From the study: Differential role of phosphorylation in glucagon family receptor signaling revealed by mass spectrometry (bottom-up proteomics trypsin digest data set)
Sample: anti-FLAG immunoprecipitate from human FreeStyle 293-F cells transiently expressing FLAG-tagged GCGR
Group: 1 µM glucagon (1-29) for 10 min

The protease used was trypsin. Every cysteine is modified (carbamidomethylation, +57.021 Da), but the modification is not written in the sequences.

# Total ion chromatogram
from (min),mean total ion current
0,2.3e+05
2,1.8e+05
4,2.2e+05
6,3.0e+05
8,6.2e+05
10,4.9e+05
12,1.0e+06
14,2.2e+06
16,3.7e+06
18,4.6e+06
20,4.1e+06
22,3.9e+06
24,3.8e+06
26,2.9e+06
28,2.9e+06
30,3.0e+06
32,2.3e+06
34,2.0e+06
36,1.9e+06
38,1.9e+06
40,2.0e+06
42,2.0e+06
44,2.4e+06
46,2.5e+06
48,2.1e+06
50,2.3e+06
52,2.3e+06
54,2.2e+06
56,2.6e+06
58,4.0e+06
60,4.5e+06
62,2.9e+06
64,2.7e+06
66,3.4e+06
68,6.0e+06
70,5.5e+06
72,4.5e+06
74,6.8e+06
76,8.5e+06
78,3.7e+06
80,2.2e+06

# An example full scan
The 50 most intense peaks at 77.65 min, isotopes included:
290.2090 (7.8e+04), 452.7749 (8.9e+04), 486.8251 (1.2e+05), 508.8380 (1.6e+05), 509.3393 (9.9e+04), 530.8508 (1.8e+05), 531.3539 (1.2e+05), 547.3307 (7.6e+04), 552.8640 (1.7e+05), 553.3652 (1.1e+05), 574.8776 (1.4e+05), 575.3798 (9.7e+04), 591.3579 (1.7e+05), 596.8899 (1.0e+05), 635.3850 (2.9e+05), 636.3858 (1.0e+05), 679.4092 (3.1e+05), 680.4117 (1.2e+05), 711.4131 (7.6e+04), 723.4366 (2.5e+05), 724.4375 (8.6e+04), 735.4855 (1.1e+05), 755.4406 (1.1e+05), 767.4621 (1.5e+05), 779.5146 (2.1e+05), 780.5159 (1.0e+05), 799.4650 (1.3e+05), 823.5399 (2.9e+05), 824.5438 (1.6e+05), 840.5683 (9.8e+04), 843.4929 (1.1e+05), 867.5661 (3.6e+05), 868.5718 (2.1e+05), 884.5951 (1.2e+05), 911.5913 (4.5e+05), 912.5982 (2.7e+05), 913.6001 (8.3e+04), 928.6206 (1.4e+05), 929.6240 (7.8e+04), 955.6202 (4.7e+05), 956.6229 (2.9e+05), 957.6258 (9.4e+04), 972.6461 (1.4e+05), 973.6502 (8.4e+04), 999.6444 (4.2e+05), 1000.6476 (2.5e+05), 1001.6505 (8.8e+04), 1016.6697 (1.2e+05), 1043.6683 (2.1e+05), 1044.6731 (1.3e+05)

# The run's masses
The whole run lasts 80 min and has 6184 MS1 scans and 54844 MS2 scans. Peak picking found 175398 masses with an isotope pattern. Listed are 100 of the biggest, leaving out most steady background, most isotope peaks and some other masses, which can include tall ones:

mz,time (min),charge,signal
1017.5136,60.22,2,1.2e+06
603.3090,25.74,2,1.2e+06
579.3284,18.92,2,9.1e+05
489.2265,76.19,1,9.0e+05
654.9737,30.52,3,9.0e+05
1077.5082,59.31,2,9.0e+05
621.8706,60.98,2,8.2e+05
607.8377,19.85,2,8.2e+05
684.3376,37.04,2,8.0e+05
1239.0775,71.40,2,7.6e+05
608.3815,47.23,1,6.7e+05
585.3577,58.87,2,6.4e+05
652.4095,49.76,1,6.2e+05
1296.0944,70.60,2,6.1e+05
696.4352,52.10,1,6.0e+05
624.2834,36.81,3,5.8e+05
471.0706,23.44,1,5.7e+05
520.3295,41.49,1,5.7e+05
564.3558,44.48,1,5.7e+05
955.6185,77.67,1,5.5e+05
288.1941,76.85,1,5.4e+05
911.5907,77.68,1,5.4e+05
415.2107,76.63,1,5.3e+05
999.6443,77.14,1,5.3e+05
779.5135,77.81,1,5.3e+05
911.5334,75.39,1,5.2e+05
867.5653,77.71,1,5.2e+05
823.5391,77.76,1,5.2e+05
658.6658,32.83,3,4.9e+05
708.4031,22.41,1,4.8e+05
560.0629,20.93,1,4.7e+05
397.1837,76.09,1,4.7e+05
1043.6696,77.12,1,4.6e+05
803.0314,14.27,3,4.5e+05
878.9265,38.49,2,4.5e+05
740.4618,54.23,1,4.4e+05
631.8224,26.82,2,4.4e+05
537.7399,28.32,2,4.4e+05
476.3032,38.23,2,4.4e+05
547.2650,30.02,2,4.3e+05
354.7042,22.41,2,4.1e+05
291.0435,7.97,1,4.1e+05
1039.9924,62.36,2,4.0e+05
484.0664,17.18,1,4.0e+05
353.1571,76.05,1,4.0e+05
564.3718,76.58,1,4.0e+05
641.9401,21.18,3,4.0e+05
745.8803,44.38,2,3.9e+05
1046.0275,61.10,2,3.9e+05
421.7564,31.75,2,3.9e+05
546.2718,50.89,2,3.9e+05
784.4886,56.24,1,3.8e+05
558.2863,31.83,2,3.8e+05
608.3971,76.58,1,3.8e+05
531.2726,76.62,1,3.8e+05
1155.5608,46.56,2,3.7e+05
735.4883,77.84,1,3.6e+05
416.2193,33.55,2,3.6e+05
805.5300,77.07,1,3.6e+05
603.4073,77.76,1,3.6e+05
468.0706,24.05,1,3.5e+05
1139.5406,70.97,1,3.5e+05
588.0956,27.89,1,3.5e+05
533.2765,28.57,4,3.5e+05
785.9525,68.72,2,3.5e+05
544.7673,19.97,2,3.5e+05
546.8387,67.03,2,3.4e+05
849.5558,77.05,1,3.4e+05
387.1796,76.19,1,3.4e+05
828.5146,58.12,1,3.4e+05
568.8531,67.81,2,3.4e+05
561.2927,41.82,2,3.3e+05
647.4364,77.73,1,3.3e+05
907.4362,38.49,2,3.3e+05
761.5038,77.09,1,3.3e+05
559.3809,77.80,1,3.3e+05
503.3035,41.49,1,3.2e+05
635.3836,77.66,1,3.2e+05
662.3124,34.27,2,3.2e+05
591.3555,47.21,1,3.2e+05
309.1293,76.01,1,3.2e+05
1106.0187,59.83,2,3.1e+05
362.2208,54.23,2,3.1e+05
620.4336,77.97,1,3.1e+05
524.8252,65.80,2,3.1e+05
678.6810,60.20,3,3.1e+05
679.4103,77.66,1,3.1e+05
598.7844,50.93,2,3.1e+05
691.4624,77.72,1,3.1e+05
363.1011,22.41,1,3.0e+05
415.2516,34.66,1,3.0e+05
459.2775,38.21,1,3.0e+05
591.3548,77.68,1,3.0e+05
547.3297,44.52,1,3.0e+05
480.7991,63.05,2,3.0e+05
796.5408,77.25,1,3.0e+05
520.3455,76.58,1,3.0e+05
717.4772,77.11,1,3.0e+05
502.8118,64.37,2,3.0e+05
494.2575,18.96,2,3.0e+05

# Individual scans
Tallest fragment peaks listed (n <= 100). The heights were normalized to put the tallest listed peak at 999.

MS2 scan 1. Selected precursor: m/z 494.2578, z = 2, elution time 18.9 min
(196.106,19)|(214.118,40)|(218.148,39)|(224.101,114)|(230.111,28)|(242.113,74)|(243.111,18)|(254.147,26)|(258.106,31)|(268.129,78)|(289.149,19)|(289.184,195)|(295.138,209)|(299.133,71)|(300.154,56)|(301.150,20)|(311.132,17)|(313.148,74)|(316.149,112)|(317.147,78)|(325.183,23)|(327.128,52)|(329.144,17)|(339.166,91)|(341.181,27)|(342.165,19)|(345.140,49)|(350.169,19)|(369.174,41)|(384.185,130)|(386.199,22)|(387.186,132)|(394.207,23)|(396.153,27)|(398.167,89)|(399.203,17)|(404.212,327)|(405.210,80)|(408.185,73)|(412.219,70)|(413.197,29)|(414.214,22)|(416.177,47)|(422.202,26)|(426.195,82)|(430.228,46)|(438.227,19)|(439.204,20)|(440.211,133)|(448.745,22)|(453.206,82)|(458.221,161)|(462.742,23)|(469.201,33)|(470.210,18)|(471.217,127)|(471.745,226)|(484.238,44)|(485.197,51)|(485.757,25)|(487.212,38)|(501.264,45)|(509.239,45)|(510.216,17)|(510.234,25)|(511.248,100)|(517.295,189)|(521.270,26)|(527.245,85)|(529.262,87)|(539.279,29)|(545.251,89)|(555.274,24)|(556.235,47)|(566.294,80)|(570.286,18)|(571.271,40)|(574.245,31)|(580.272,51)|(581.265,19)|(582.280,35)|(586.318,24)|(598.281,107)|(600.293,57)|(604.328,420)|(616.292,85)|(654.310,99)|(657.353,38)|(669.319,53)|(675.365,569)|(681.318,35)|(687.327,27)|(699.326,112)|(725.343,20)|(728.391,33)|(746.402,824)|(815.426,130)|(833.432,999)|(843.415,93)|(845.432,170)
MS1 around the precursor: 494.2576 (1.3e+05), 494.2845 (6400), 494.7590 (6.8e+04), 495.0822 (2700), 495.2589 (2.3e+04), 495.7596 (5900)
Assigned peaks: 218.148: y2 | 289.184: y3 | 404.212: y4 | 517.295: y5 | 430.228: y9++ | 471.217: b5 | 699.326: b7 | 386.199: y4-H2O | 387.186: y4-NH3 | 453.206: b5-H2O | 566.294: b6-H2O | 681.318: b7-H2O
Best match: QAAEALDAAK
Conf.: confident
Source protein: Intestinal-type alkaline phosphatase (ALPI, P09923)

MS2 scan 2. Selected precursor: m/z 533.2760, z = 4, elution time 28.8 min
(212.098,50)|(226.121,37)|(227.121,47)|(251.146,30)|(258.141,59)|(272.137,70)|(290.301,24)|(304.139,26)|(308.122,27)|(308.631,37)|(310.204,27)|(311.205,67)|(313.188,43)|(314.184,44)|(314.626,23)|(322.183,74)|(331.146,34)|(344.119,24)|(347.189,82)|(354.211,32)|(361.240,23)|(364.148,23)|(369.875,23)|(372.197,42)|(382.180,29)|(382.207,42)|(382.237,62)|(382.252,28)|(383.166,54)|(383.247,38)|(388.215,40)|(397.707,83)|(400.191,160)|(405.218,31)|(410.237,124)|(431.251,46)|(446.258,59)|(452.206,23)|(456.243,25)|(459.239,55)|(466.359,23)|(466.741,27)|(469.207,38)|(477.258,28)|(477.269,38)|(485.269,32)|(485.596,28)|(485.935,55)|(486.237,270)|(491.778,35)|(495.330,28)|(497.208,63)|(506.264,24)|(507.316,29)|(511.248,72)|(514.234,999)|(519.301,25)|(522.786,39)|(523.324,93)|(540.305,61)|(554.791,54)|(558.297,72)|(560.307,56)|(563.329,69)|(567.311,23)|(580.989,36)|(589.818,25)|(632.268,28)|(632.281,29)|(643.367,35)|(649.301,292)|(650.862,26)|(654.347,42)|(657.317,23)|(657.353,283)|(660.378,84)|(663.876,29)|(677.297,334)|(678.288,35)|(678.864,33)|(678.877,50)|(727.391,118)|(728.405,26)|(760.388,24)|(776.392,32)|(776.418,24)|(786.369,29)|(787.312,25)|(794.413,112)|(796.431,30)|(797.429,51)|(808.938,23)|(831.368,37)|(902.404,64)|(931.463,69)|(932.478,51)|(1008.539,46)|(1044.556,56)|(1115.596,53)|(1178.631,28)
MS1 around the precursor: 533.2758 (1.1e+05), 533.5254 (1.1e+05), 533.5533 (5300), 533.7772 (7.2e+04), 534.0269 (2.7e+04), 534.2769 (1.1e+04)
Assigned peaks: 347.189: y3 | 446.258: y4 | 560.307: y5 | 657.353: y6 | 794.413: y7 | 397.707: y7++ | 931.463: y8 | 1044.556: y9 | 522.786: y9++ | 1115.596: y10 | 558.297: y10++ | 410.237: y11+++ | 678.877: y13++ | 727.391: y14++ | 485.269: y14+++ | 808.938: y15++ | 272.137: b2 | 400.191: b3 | 514.234: b4 | 677.297: b5 | 831.368: b7 | 902.404: b8 | 258.141: y2-H2O | 776.418: y7-H2O | 382.180: b3-H2O | 383.166: b3-NH3 | 497.208: b4-NH3 | 372.197: a3 | 486.237: a4 | 649.301: a5 | 313.188: internal GAIA | 322.183: internal AIH | 382.207: internal PNVA | 511.248: internal PNVAE | 523.324: internal PGAIAI
Best match: RDQNYPGAIAIHHPNVAEK
Conf.: confident
Source protein: Protease 1 (P15636, Achromobacter lyticus), a common contaminant

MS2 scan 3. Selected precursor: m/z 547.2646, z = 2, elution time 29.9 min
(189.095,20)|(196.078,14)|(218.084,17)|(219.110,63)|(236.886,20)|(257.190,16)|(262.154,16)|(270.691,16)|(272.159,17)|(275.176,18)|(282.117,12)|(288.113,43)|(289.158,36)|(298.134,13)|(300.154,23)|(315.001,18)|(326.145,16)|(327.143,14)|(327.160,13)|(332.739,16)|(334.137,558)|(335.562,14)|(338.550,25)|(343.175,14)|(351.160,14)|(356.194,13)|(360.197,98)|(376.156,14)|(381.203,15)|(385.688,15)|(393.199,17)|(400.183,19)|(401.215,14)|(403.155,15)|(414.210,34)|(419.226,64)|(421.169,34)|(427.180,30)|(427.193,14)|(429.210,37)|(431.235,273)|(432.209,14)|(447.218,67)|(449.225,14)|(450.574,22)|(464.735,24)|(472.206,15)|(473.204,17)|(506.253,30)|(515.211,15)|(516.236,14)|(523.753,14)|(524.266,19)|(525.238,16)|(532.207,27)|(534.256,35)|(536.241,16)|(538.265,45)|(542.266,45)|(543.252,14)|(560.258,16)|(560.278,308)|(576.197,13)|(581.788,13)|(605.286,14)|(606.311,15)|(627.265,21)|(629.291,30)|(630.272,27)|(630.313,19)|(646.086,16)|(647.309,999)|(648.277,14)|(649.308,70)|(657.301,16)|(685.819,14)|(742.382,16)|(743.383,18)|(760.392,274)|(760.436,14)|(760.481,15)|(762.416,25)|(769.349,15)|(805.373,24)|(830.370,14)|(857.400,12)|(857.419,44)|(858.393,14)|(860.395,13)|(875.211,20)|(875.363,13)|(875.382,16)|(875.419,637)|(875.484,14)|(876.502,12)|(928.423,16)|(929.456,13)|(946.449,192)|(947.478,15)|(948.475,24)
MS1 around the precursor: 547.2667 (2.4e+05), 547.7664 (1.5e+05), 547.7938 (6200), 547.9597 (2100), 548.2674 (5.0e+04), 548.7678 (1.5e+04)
Assigned peaks: 289.158: y2 | 360.197: y3 | 431.235: y4 | 560.278: y5 | 647.309: y6 | 760.392: y7 | 875.419: y8 | 946.449: y9 | 219.110: b2 | 334.137: b3 | 447.218: b4 | 534.256: b5 | 805.373: b8 | 343.175: y3-NH3 | 414.210: y4-NH3 | 542.266: y5-H2O | 543.252: y5-NH3 | 629.291: y6-H2O | 630.272: y6-NH3 | 742.382: y7-H2O | 743.383: y7-NH3 | 857.419: y8-H2O | 858.393: y8-NH3 | 464.735: y9-H2O++ | 429.210: b4-H2O | 516.236: b5-H2O | 419.226: a4 | 538.265: precursor-H2O++ | 300.154: internal ADL
Best match: FADLSEAANR
Conf.: confident
Source protein: Vimentin (VIM, P08670)

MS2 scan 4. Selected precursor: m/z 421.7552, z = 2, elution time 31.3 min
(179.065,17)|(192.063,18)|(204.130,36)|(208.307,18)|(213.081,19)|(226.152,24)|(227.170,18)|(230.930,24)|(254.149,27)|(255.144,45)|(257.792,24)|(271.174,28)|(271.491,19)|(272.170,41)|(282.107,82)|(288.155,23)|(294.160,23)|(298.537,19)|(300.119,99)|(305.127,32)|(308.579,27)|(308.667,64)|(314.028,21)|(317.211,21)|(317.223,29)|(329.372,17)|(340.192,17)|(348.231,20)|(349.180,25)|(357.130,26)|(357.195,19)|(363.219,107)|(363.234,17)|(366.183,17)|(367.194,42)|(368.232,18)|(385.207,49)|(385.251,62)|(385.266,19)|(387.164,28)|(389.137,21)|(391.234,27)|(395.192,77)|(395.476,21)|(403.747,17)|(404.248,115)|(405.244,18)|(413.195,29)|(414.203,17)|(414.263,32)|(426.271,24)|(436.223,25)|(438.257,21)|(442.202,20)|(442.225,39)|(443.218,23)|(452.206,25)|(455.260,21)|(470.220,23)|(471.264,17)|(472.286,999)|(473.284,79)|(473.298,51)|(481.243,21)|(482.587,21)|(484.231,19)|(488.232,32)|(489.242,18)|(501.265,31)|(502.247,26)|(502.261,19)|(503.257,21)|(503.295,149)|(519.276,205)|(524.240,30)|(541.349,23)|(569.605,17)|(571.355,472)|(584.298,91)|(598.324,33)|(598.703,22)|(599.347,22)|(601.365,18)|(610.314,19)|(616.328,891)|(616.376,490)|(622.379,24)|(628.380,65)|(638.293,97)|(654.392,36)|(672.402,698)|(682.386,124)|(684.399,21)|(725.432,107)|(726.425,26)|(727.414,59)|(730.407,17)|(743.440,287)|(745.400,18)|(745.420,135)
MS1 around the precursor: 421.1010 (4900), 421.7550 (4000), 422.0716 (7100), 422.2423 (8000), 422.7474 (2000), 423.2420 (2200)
Assigned peaks: 272.170: y2 | 385.251: y3 | 472.286: y4 | 672.402: y6 | 743.440: y7 | 255.144: y2-NH3 | 368.232: y3-NH3 | 455.260: y4-NH3 | 654.392: y6-H2O | 725.432: y7-H2O | 726.425: y7-NH3 | 363.219: y7-H2O++ | 254.149: b3-H2O | 288.155: internal TVS
Best match: VATVSLPR
Conf.: confident
Source protein: Trypsin (P00761, Sus scrofa), a common contaminant

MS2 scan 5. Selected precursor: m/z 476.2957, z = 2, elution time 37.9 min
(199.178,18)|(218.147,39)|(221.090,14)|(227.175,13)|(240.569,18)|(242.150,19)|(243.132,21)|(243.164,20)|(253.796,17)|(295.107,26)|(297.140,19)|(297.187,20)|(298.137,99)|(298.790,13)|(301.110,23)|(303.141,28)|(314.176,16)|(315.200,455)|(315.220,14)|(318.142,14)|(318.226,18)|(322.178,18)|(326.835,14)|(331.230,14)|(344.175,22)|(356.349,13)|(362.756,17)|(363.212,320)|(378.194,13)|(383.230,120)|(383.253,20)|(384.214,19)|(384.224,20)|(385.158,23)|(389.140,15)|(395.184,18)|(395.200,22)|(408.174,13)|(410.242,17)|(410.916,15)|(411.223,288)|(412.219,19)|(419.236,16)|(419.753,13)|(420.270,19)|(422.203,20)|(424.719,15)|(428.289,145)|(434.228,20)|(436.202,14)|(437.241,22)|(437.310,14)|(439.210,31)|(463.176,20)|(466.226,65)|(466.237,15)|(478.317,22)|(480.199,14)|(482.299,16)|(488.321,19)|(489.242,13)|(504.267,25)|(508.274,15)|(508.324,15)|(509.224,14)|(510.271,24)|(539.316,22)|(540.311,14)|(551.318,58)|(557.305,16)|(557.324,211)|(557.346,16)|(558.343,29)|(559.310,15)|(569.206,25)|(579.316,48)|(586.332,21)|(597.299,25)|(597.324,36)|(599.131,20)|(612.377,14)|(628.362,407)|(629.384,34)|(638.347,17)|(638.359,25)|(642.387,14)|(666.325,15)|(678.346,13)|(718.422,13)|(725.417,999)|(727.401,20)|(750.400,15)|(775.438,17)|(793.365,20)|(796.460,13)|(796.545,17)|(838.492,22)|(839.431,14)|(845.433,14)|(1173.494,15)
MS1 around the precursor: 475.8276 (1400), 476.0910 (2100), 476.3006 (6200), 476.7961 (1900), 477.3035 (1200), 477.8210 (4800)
Assigned peaks: 218.147: y2 | 315.200: y3 | 428.289: y4 | 557.324: y5 | 628.362: y6 | 725.417: y7 | 363.212: y7++ | 838.492: y8 | 419.753: y8++ | 227.175: b2 | 539.316: y5-H2O | 540.311: y5-NH3 | 199.178: a2 | 243.132: internal EL | 298.137: internal PAE | 411.223: internal LPAE | 508.274: internal PAELP
Best match: LLPAELPAK
Conf.: confident
Source protein: DNA-dependent protein kinase catalytic subunit (PRKDC, P78527)

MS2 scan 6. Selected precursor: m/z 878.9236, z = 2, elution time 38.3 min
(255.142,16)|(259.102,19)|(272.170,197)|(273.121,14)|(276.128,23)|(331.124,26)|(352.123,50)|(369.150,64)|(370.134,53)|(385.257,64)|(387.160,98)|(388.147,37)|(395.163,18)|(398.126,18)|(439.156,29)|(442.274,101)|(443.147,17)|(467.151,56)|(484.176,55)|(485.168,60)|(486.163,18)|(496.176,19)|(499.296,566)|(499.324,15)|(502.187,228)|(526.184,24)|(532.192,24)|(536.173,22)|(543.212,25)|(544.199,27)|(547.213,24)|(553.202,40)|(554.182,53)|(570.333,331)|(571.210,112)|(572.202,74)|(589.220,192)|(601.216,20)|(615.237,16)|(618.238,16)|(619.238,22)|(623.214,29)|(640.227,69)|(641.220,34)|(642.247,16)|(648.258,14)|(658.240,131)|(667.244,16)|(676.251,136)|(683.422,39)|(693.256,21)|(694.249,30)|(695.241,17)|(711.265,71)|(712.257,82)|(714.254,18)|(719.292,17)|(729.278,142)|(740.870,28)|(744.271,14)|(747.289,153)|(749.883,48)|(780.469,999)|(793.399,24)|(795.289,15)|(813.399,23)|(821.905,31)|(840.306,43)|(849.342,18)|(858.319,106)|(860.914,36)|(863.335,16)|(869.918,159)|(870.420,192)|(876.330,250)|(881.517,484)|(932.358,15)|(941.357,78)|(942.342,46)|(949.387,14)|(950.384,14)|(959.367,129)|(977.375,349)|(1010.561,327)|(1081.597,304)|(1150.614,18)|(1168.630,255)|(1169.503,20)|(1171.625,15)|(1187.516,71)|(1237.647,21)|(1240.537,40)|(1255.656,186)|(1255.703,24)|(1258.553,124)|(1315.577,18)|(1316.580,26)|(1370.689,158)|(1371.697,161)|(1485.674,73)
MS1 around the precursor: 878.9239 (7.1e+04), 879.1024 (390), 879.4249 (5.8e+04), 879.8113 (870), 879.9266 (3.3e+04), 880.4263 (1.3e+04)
Assigned peaks: 272.170: y2 | 385.257: y3 | 442.274: y4 | 499.296: y5 | 570.333: y6 | 683.422: y7 | 780.469: y8 | 881.517: y9 | 1010.561: y10 | 1081.597: y11 | 1168.630: y12 | 1255.656: y13 | 1370.689: y14 | 749.883: y15++ | 793.399: y16++ | 821.905: y17++ | 259.102: b4 | 387.160: b5 | 502.187: b6 | 589.220: b7 | 676.251: b8 | 747.289: b9 | 876.330: b10 | 977.375: b11 | 1187.516: b13 | 1258.553: b14 | 1315.577: b15 | 1485.674: b17 | 255.142: y2-NH3 | 1150.614: y12-H2O | 1237.647: y13-H2O | 740.870: y15-H2O++ | 813.399: y17-NH3++ | 369.150: b5-H2O | 370.134: b5-NH3 | 484.176: b6-H2O | 485.168: b6-NH3 | 571.210: b7-H2O | 658.240: b8-H2O | 729.278: b9-H2O | 858.319: b10-H2O | 959.367: b11-H2O | 1169.503: b13-H2O | 1240.537: b14-H2O | 648.258: a8 | 719.292: a9 | 949.387: a11 | 869.918: precursor-H2O++ | 870.420: precursor-NH3++ | 273.121: internal GSQ | 331.124: internal SQD | 388.147: internal GSQD | 950.384: a11 isotope | 1316.580: b15 isotope | 1371.697: y14 isotope
Best match: GGGSQDSSAETPLAGGLPR
Conf.: confident
Source protein: Glucagon receptor (GCGR, P47871)

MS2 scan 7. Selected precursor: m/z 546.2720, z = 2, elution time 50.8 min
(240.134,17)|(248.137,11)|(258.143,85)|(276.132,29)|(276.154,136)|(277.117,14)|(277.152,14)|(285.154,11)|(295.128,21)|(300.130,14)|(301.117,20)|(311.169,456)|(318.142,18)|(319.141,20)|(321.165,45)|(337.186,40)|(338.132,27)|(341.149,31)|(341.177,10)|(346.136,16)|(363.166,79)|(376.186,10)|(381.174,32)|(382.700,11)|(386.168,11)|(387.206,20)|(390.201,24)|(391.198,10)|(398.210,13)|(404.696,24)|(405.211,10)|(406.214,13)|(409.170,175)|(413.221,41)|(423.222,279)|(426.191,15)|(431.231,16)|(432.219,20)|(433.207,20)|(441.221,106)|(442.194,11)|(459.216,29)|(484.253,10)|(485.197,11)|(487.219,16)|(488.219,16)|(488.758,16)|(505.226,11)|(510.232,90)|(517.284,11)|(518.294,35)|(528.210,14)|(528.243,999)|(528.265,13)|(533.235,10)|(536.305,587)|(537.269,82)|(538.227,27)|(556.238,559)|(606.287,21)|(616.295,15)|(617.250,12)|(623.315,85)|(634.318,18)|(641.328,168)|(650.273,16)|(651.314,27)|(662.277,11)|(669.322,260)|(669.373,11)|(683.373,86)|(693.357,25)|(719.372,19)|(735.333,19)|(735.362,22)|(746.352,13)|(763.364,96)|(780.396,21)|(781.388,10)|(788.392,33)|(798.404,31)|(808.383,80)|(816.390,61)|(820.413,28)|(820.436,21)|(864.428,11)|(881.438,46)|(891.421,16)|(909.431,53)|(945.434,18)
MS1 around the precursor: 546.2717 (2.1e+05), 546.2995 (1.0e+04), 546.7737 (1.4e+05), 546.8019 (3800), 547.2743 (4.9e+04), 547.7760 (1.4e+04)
Assigned peaks: 276.154: y2 | 423.222: y3 | 536.305: y4 | 442.194: b4 | 556.238: b5 | 669.322: b6 | 816.390: b7 | 945.434: b8 | 258.143: y2-H2O | 405.211: y3-H2O | 518.294: y4-H2O | 538.227: b5-H2O | 651.314: b6-H2O | 528.243: a5 | 641.328: a6 | 788.392: a7 | 537.269: precursor-H2O++ | 390.201: internal LFE
Best match: SPEQNLFEK
Conf.: fairly confident
Source protein: Pannexin-2 (PANX2, Q96RD6)

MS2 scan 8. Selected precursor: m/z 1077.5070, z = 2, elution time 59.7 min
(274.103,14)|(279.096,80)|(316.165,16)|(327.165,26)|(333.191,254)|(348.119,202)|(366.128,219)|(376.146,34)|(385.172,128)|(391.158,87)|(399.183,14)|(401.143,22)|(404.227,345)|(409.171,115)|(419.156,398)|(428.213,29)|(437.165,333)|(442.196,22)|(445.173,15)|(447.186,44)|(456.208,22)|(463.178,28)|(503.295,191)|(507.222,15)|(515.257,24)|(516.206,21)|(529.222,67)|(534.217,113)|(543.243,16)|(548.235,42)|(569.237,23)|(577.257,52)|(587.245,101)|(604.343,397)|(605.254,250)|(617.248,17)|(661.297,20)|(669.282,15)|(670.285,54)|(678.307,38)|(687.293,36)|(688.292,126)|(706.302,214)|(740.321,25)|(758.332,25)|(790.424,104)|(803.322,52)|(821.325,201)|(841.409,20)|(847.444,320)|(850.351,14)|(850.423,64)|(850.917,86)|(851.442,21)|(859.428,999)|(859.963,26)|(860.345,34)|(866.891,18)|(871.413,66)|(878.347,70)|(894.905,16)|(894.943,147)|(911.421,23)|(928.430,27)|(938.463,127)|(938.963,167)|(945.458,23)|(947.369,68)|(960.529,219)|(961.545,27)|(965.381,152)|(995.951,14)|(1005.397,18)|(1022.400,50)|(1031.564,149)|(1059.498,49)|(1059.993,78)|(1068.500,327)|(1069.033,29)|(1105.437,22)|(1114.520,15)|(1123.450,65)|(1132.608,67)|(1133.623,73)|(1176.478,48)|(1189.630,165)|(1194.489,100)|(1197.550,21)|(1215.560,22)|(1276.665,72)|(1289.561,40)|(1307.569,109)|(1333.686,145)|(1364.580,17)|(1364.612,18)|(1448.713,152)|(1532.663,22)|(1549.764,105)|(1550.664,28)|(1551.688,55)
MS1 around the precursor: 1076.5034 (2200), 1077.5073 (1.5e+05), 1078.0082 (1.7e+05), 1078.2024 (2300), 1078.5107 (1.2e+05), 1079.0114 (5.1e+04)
Assigned peaks: 333.191: y2 | 404.227: y3 | 503.295: y4 | 604.343: y5 | 790.424: y6 | 847.444: y7 | 960.529: y8 | 1031.564: y9 | 1132.608: y10 | 1189.630: y11 | 1276.665: y12 | 1333.686: y13 | 1448.713: y14 | 1549.764: y15 | 859.428: y17++ | 894.943: y18++ | 938.463: y19++ | 279.096: b2 | 366.128: b3 | 437.165: b4 | 534.217: b5 | 605.254: b6 | 706.302: b7 | 821.325: b8 | 878.347: b9 | 965.381: b10 | 1022.400: b11 | 1123.450: b12 | 1194.489: b13 | 1307.569: b14 | 1550.664: b16 | 316.165: y2-NH3 | 850.423: y17-H2O++ | 850.917: y17-NH3++ | 348.119: b3-H2O | 419.156: b4-H2O | 516.206: b5-H2O | 587.245: b6-H2O | 688.292: b7-H2O | 803.322: b8-H2O | 860.345: b9-H2O | 947.369: b10-H2O | 1105.437: b12-H2O | 1176.478: b13-H2O | 1289.561: b14-H2O | 1532.663: b16-H2O | 409.171: a4 | 577.257: a6 | 678.307: a7 | 850.351: a9 | 1068.500: precursor-H2O++ | 274.103: internal DSA | 327.165: internal SAPA | 385.172: internal PATD | 529.222: internal PATDGS | 938.963: y19++ isotope
Best match: YDSAPATDGSGTALGWTVAWK
Conf.: fairly confident
Source protein: Streptavidin (P22629, Streptomyces avidinii), a common contaminant

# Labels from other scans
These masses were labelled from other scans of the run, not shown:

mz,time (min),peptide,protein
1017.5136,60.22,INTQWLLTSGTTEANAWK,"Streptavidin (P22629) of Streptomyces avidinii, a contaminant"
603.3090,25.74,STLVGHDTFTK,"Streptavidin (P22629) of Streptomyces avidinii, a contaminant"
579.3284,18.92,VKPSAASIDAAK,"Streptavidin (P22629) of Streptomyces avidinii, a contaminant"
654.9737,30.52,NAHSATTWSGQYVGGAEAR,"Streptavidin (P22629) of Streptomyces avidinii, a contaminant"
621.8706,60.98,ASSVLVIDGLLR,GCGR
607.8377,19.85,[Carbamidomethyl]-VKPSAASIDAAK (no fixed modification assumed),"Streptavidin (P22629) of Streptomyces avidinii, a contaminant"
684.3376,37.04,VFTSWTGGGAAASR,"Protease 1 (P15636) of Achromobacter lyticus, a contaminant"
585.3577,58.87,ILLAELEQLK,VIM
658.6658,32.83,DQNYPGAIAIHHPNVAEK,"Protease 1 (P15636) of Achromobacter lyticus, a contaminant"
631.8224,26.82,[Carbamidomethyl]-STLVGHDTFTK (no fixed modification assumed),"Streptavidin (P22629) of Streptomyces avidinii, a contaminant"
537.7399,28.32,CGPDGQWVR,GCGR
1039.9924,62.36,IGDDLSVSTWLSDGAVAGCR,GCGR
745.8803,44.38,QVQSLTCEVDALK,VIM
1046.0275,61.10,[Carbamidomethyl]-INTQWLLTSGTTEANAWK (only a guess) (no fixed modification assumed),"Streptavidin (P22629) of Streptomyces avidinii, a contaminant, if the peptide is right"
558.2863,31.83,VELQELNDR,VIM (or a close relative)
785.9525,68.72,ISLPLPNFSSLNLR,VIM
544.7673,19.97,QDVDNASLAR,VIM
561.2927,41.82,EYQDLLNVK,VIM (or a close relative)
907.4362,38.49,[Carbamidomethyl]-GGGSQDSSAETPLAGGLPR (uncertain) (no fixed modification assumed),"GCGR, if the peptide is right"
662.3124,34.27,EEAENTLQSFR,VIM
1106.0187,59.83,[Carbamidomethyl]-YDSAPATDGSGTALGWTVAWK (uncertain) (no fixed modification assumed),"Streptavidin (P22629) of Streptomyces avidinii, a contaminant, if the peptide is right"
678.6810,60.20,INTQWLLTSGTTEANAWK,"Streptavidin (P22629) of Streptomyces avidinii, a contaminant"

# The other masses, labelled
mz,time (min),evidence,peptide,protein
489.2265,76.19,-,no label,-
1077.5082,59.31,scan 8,YDSAPATDGSGTALGWTVAWK,"Streptavidin (P22629) of Streptomyces avidinii, a contaminant"
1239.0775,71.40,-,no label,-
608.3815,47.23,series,"likely an ethoxylated polymer, in a series with steps of C2H4O",-
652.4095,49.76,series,"likely an ethoxylated polymer, in a series with steps of C2H4O",-
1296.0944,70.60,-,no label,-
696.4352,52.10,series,"likely an ethoxylated polymer, in a series with steps of C2H4O",-
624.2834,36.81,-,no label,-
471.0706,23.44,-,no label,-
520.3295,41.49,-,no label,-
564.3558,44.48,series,"likely an ethoxylated polymer, in a series with steps of C2H4O",-
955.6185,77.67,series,"likely an ethoxylated polymer, in a series with steps of C2H4O",-
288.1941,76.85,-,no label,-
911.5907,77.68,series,"likely an ethoxylated polymer, in a series with steps of C2H4O",-
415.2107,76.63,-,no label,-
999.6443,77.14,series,"likely an ethoxylated polymer, in a series with steps of C2H4O",-
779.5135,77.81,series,"likely an ethoxylated polymer, in a series with steps of C2H4O",-
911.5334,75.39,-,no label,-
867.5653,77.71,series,"likely an ethoxylated polymer, in a series with steps of C2H4O",-
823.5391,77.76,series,"likely an ethoxylated polymer, in a series with steps of C2H4O",-
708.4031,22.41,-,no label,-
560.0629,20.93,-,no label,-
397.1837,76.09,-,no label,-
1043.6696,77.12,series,"likely an ethoxylated polymer, in a series with steps of C2H4O",-
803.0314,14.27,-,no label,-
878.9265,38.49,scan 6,GGGSQDSSAETPLAGGLPR,GCGR
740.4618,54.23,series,"likely an ethoxylated polymer, in a series with steps of C2H4O",-
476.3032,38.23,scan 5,LLPAELPAK,PRKDC
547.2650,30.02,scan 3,FADLSEAANR,VIM
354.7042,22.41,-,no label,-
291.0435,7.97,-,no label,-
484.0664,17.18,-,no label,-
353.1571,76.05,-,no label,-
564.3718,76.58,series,"likely an ethoxylated polymer, in a series with steps of C2H4O",-
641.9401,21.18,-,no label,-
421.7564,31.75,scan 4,VATVSLPR,"Trypsin (P00761) of Sus scrofa, a contaminant"
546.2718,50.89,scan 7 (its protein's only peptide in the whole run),SPEQNLFEK,PANX2 (rests on one peptide)
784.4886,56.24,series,"likely an ethoxylated polymer, in a series with steps of C2H4O",-
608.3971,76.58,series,"likely an ethoxylated polymer, in a series with steps of C2H4O",-
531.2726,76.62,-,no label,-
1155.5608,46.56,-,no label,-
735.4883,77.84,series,"likely an ethoxylated polymer, in a series with steps of C2H4O",-
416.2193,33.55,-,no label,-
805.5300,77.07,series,"likely an ethoxylated polymer, in a series with steps of C2H4O",-
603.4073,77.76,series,"likely an ethoxylated polymer, in a series with steps of C2H4O",-
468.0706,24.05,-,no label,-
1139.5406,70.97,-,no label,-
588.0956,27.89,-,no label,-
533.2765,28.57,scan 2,RDQNYPGAIAIHHPNVAEK,"Protease 1 (P15636) of Achromobacter lyticus, a contaminant"
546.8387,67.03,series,"likely an ethoxylated polymer, in a series with steps of C2H4O",-
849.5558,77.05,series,"likely an ethoxylated polymer, in a series with steps of C2H4O",-
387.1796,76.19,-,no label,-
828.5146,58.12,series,"likely an ethoxylated polymer, in a series with steps of C2H4O",-
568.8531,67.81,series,"likely an ethoxylated polymer, in a series with steps of C2H4O",-
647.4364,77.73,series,"likely an ethoxylated polymer, in a series with steps of C2H4O",-
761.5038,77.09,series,"likely an ethoxylated polymer, in a series with steps of C2H4O",-
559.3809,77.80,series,"likely an ethoxylated polymer, in a series with steps of C2H4O",-
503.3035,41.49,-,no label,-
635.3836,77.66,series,"likely an ethoxylated polymer, in a series with steps of C2H4O",-
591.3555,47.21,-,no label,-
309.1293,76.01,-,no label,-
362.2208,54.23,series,"likely an ethoxylated polymer, in a series with steps of C2H4O",-
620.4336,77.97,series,"likely an ethoxylated polymer, in a series with steps of C2H4O",-
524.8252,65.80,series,"likely an ethoxylated polymer, in a series with steps of C2H4O",-
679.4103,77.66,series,"likely an ethoxylated polymer, in a series with steps of C2H4O",-
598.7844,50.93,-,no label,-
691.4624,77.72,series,"likely an ethoxylated polymer, in a series with steps of C2H4O",-
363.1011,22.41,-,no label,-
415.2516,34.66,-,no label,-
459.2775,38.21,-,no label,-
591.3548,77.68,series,"likely an ethoxylated polymer, in a series with steps of C2H4O",-
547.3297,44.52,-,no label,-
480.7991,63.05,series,"likely an ethoxylated polymer, in a series with steps of C2H4O",-
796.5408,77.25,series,"likely an ethoxylated polymer, in a series with steps of C2H4O",-
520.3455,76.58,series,"likely an ethoxylated polymer, in a series with steps of C2H4O",-
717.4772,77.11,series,"likely an ethoxylated polymer, in a series with steps of C2H4O",-
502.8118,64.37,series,"likely an ethoxylated polymer, in a series with steps of C2H4O",-
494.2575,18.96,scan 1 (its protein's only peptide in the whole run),QAAEALDAAK,ALPI (rests on one peptide)

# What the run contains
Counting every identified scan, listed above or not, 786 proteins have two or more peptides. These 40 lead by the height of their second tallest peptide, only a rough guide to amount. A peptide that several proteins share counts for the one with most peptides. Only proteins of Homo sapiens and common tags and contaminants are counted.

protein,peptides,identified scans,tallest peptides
"Streptavidin (P22629, Streptomyces avidinii), a common contaminant",48,639,1.2e+06 1.2e+06 9.1e+05
"Protease 1 (P15636, Achromobacter lyticus), a common contaminant",38,280,8.0e+05 4.9e+05 4.5e+05
"Glucagon receptor (GCGR, P47871)",56,556,8.2e+05 4.5e+05 4.4e+05
"Vimentin (VIM, P08670)",60,474,6.4e+05 4.3e+05 3.9e+05
"Tubulin alpha-1A chain (TUBA1A, Q71U36) (or a close relative)",46,284,2.9e+05 2.8e+05 2.2e+05
"Keratin, type II cytoskeletal 1 (KRT1, P04264), a common contaminant",72,254,2.9e+05 1.6e+05 1.4e+05
"Heat shock 70 kDa protein 1A (HSPA1A, P0DMV8)",52,318,1.6e+05 1.5e+05 1.3e+05
"Tubulin beta chain (TUBB, P07437)",46,313,1.6e+05 1.5e+05 1.3e+05
"Small ribosomal subunit protein eS19 (RPS19, P39019)",11,55,1.5e+05 1.2e+05 1.1e+05
"Small ribosomal subunit protein uS13 (RPS18, P62269)",12,68,1.3e+05 1.1e+05 8.5e+04
"Lipoamide acyltransferase component of branched-chain alpha-keto acid dehydrogenase complex, mitochondrial (DBT, P11182)",29,202,1.2e+05 1.0e+05 9.1e+04
"Tubulin alpha-1B chain (TUBA1B, P68363) (or a close relative)",3,25,2.5e+05 1.0e+05 6200
"Ubiquitin-ribosomal protein eS31 fusion protein (RPS27A, P62979)",9,36,8.8e+04 8.3e+04 7.7e+04
"Propionyl-CoA carboxylase beta chain, mitochondrial (PCCB, P05166)",32,136,1.1e+05 7.7e+04 5.8e+04
"Actin, cytoplasmic 2 (ACTG1, P63261)",22,100,1.0e+05 7.7e+04 5.2e+04
"Dihydrolipoyllysine-residue acetyltransferase component of pyruvate dehydrogenase complex, mitochondrial (DLAT, P10515)",25,140,7.6e+04 7.5e+04 6.9e+04
"Keratin, type I cytoskeletal 9 (KRT9, P35527), a common contaminant",46,176,6.6e+04 6.6e+04 6.2e+04
"Methylcrotonoyl-CoA carboxylase beta chain, mitochondrial (MCCC2, Q9HCC0)",45,220,6.9e+04 6.4e+04 5.7e+04
"Keratin, type I cytoskeletal 10 (KRT10, P13645), a common contaminant",49,171,7.0e+04 6.3e+04 4.8e+04
"Small ribosomal subunit protein eS10 (RPS10, P46783)",16,92,2.2e+05 6.2e+04 3.5e+04
"ADP/ATP translocase 2 (SLC25A5, P05141)",22,85,7.1e+04 6.1e+04 5.6e+04
"Small ribosomal subunit protein eS25 (RPS25, P62851)",4,18,6.9e+04 6.1e+04 4.2e+04
"Elongation factor 1-alpha 1 (EEF1A1, P68104) (or a close relative)",22,95,6.3e+04 6.0e+04 4.9e+04
"ATP synthase F(1) complex subunit alpha, mitochondrial (ATP5F1A, P25705)",33,117,9.3e+04 5.9e+04 5.5e+04
"Heterogeneous nuclear ribonucleoproteins C1/C2 (HNRNPC, P07910)",13,46,7.2e+04 5.7e+04 2.9e+04
"DNA-dependent protein kinase catalytic subunit (PRKDC, P78527)",160,342,4.4e+05 5.2e+04 2.7e+04
"Histone H2AX (H2AX, P16104) (or a close relative)",8,27,5.8e+04 5.2e+04 3.8e+04
"Single-stranded DNA-binding protein, mitochondrial (SSBP1, Q04837)",11,50,6.2e+04 4.6e+04 4.1e+04
"ATP synthase F(1) complex subunit beta, mitochondrial (ATP5F1B, P06576)",31,116,4.7e+04 4.2e+04 3.8e+04
"Small ribosomal subunit protein eS7 (RPS7, P62081)",7,22,4.9e+04 3.7e+04 2.3e+04
"Sarcoplasmic/endoplasmic reticulum calcium ATPase 2 (ATP2A2, P16615)",49,176,3.8e+04 3.6e+04 3.4e+04
"Heat shock cognate 71 kDa protein (HSPA8, P11142)",30,72,4.0e+04 3.6e+04 2.5e+04
"Small ribosomal subunit protein uS3 (RPS3, P23396)",19,58,4.2e+04 3.6e+04 2.5e+04
"Splicing factor, proline- and glutamine-rich (SFPQ, P23246)",22,77,4.3e+04 3.5e+04 3.0e+04
"Keratin, type II cytoskeletal 2 epidermal (KRT2, P35908), a common contaminant",48,129,3.5e+04 3.1e+04 3.1e+04
"Solute carrier family 25 member 3 (SLC25A3, Q00325)",19,43,5.1e+04 3.1e+04 2.2e+04
"Small ribosomal subunit protein uS11 (RPS14, P62263)",5,19,1.7e+05 3.1e+04 2.5e+04
"Protein transport protein Sec61 subunit alpha isoform 1 (SEC61A1, P61619)",12,38,3.6e+04 2.8e+04 2.8e+04
"Small ribosomal subunit protein eS4, X isoform (RPS4X, P62701)",17,55,3.0e+04 2.7e+04 1.8e+04
"Small ribosomal subunit protein uS7 (RPS5, P46782)",11,34,8.3e+04 2.7e+04 2.1e+04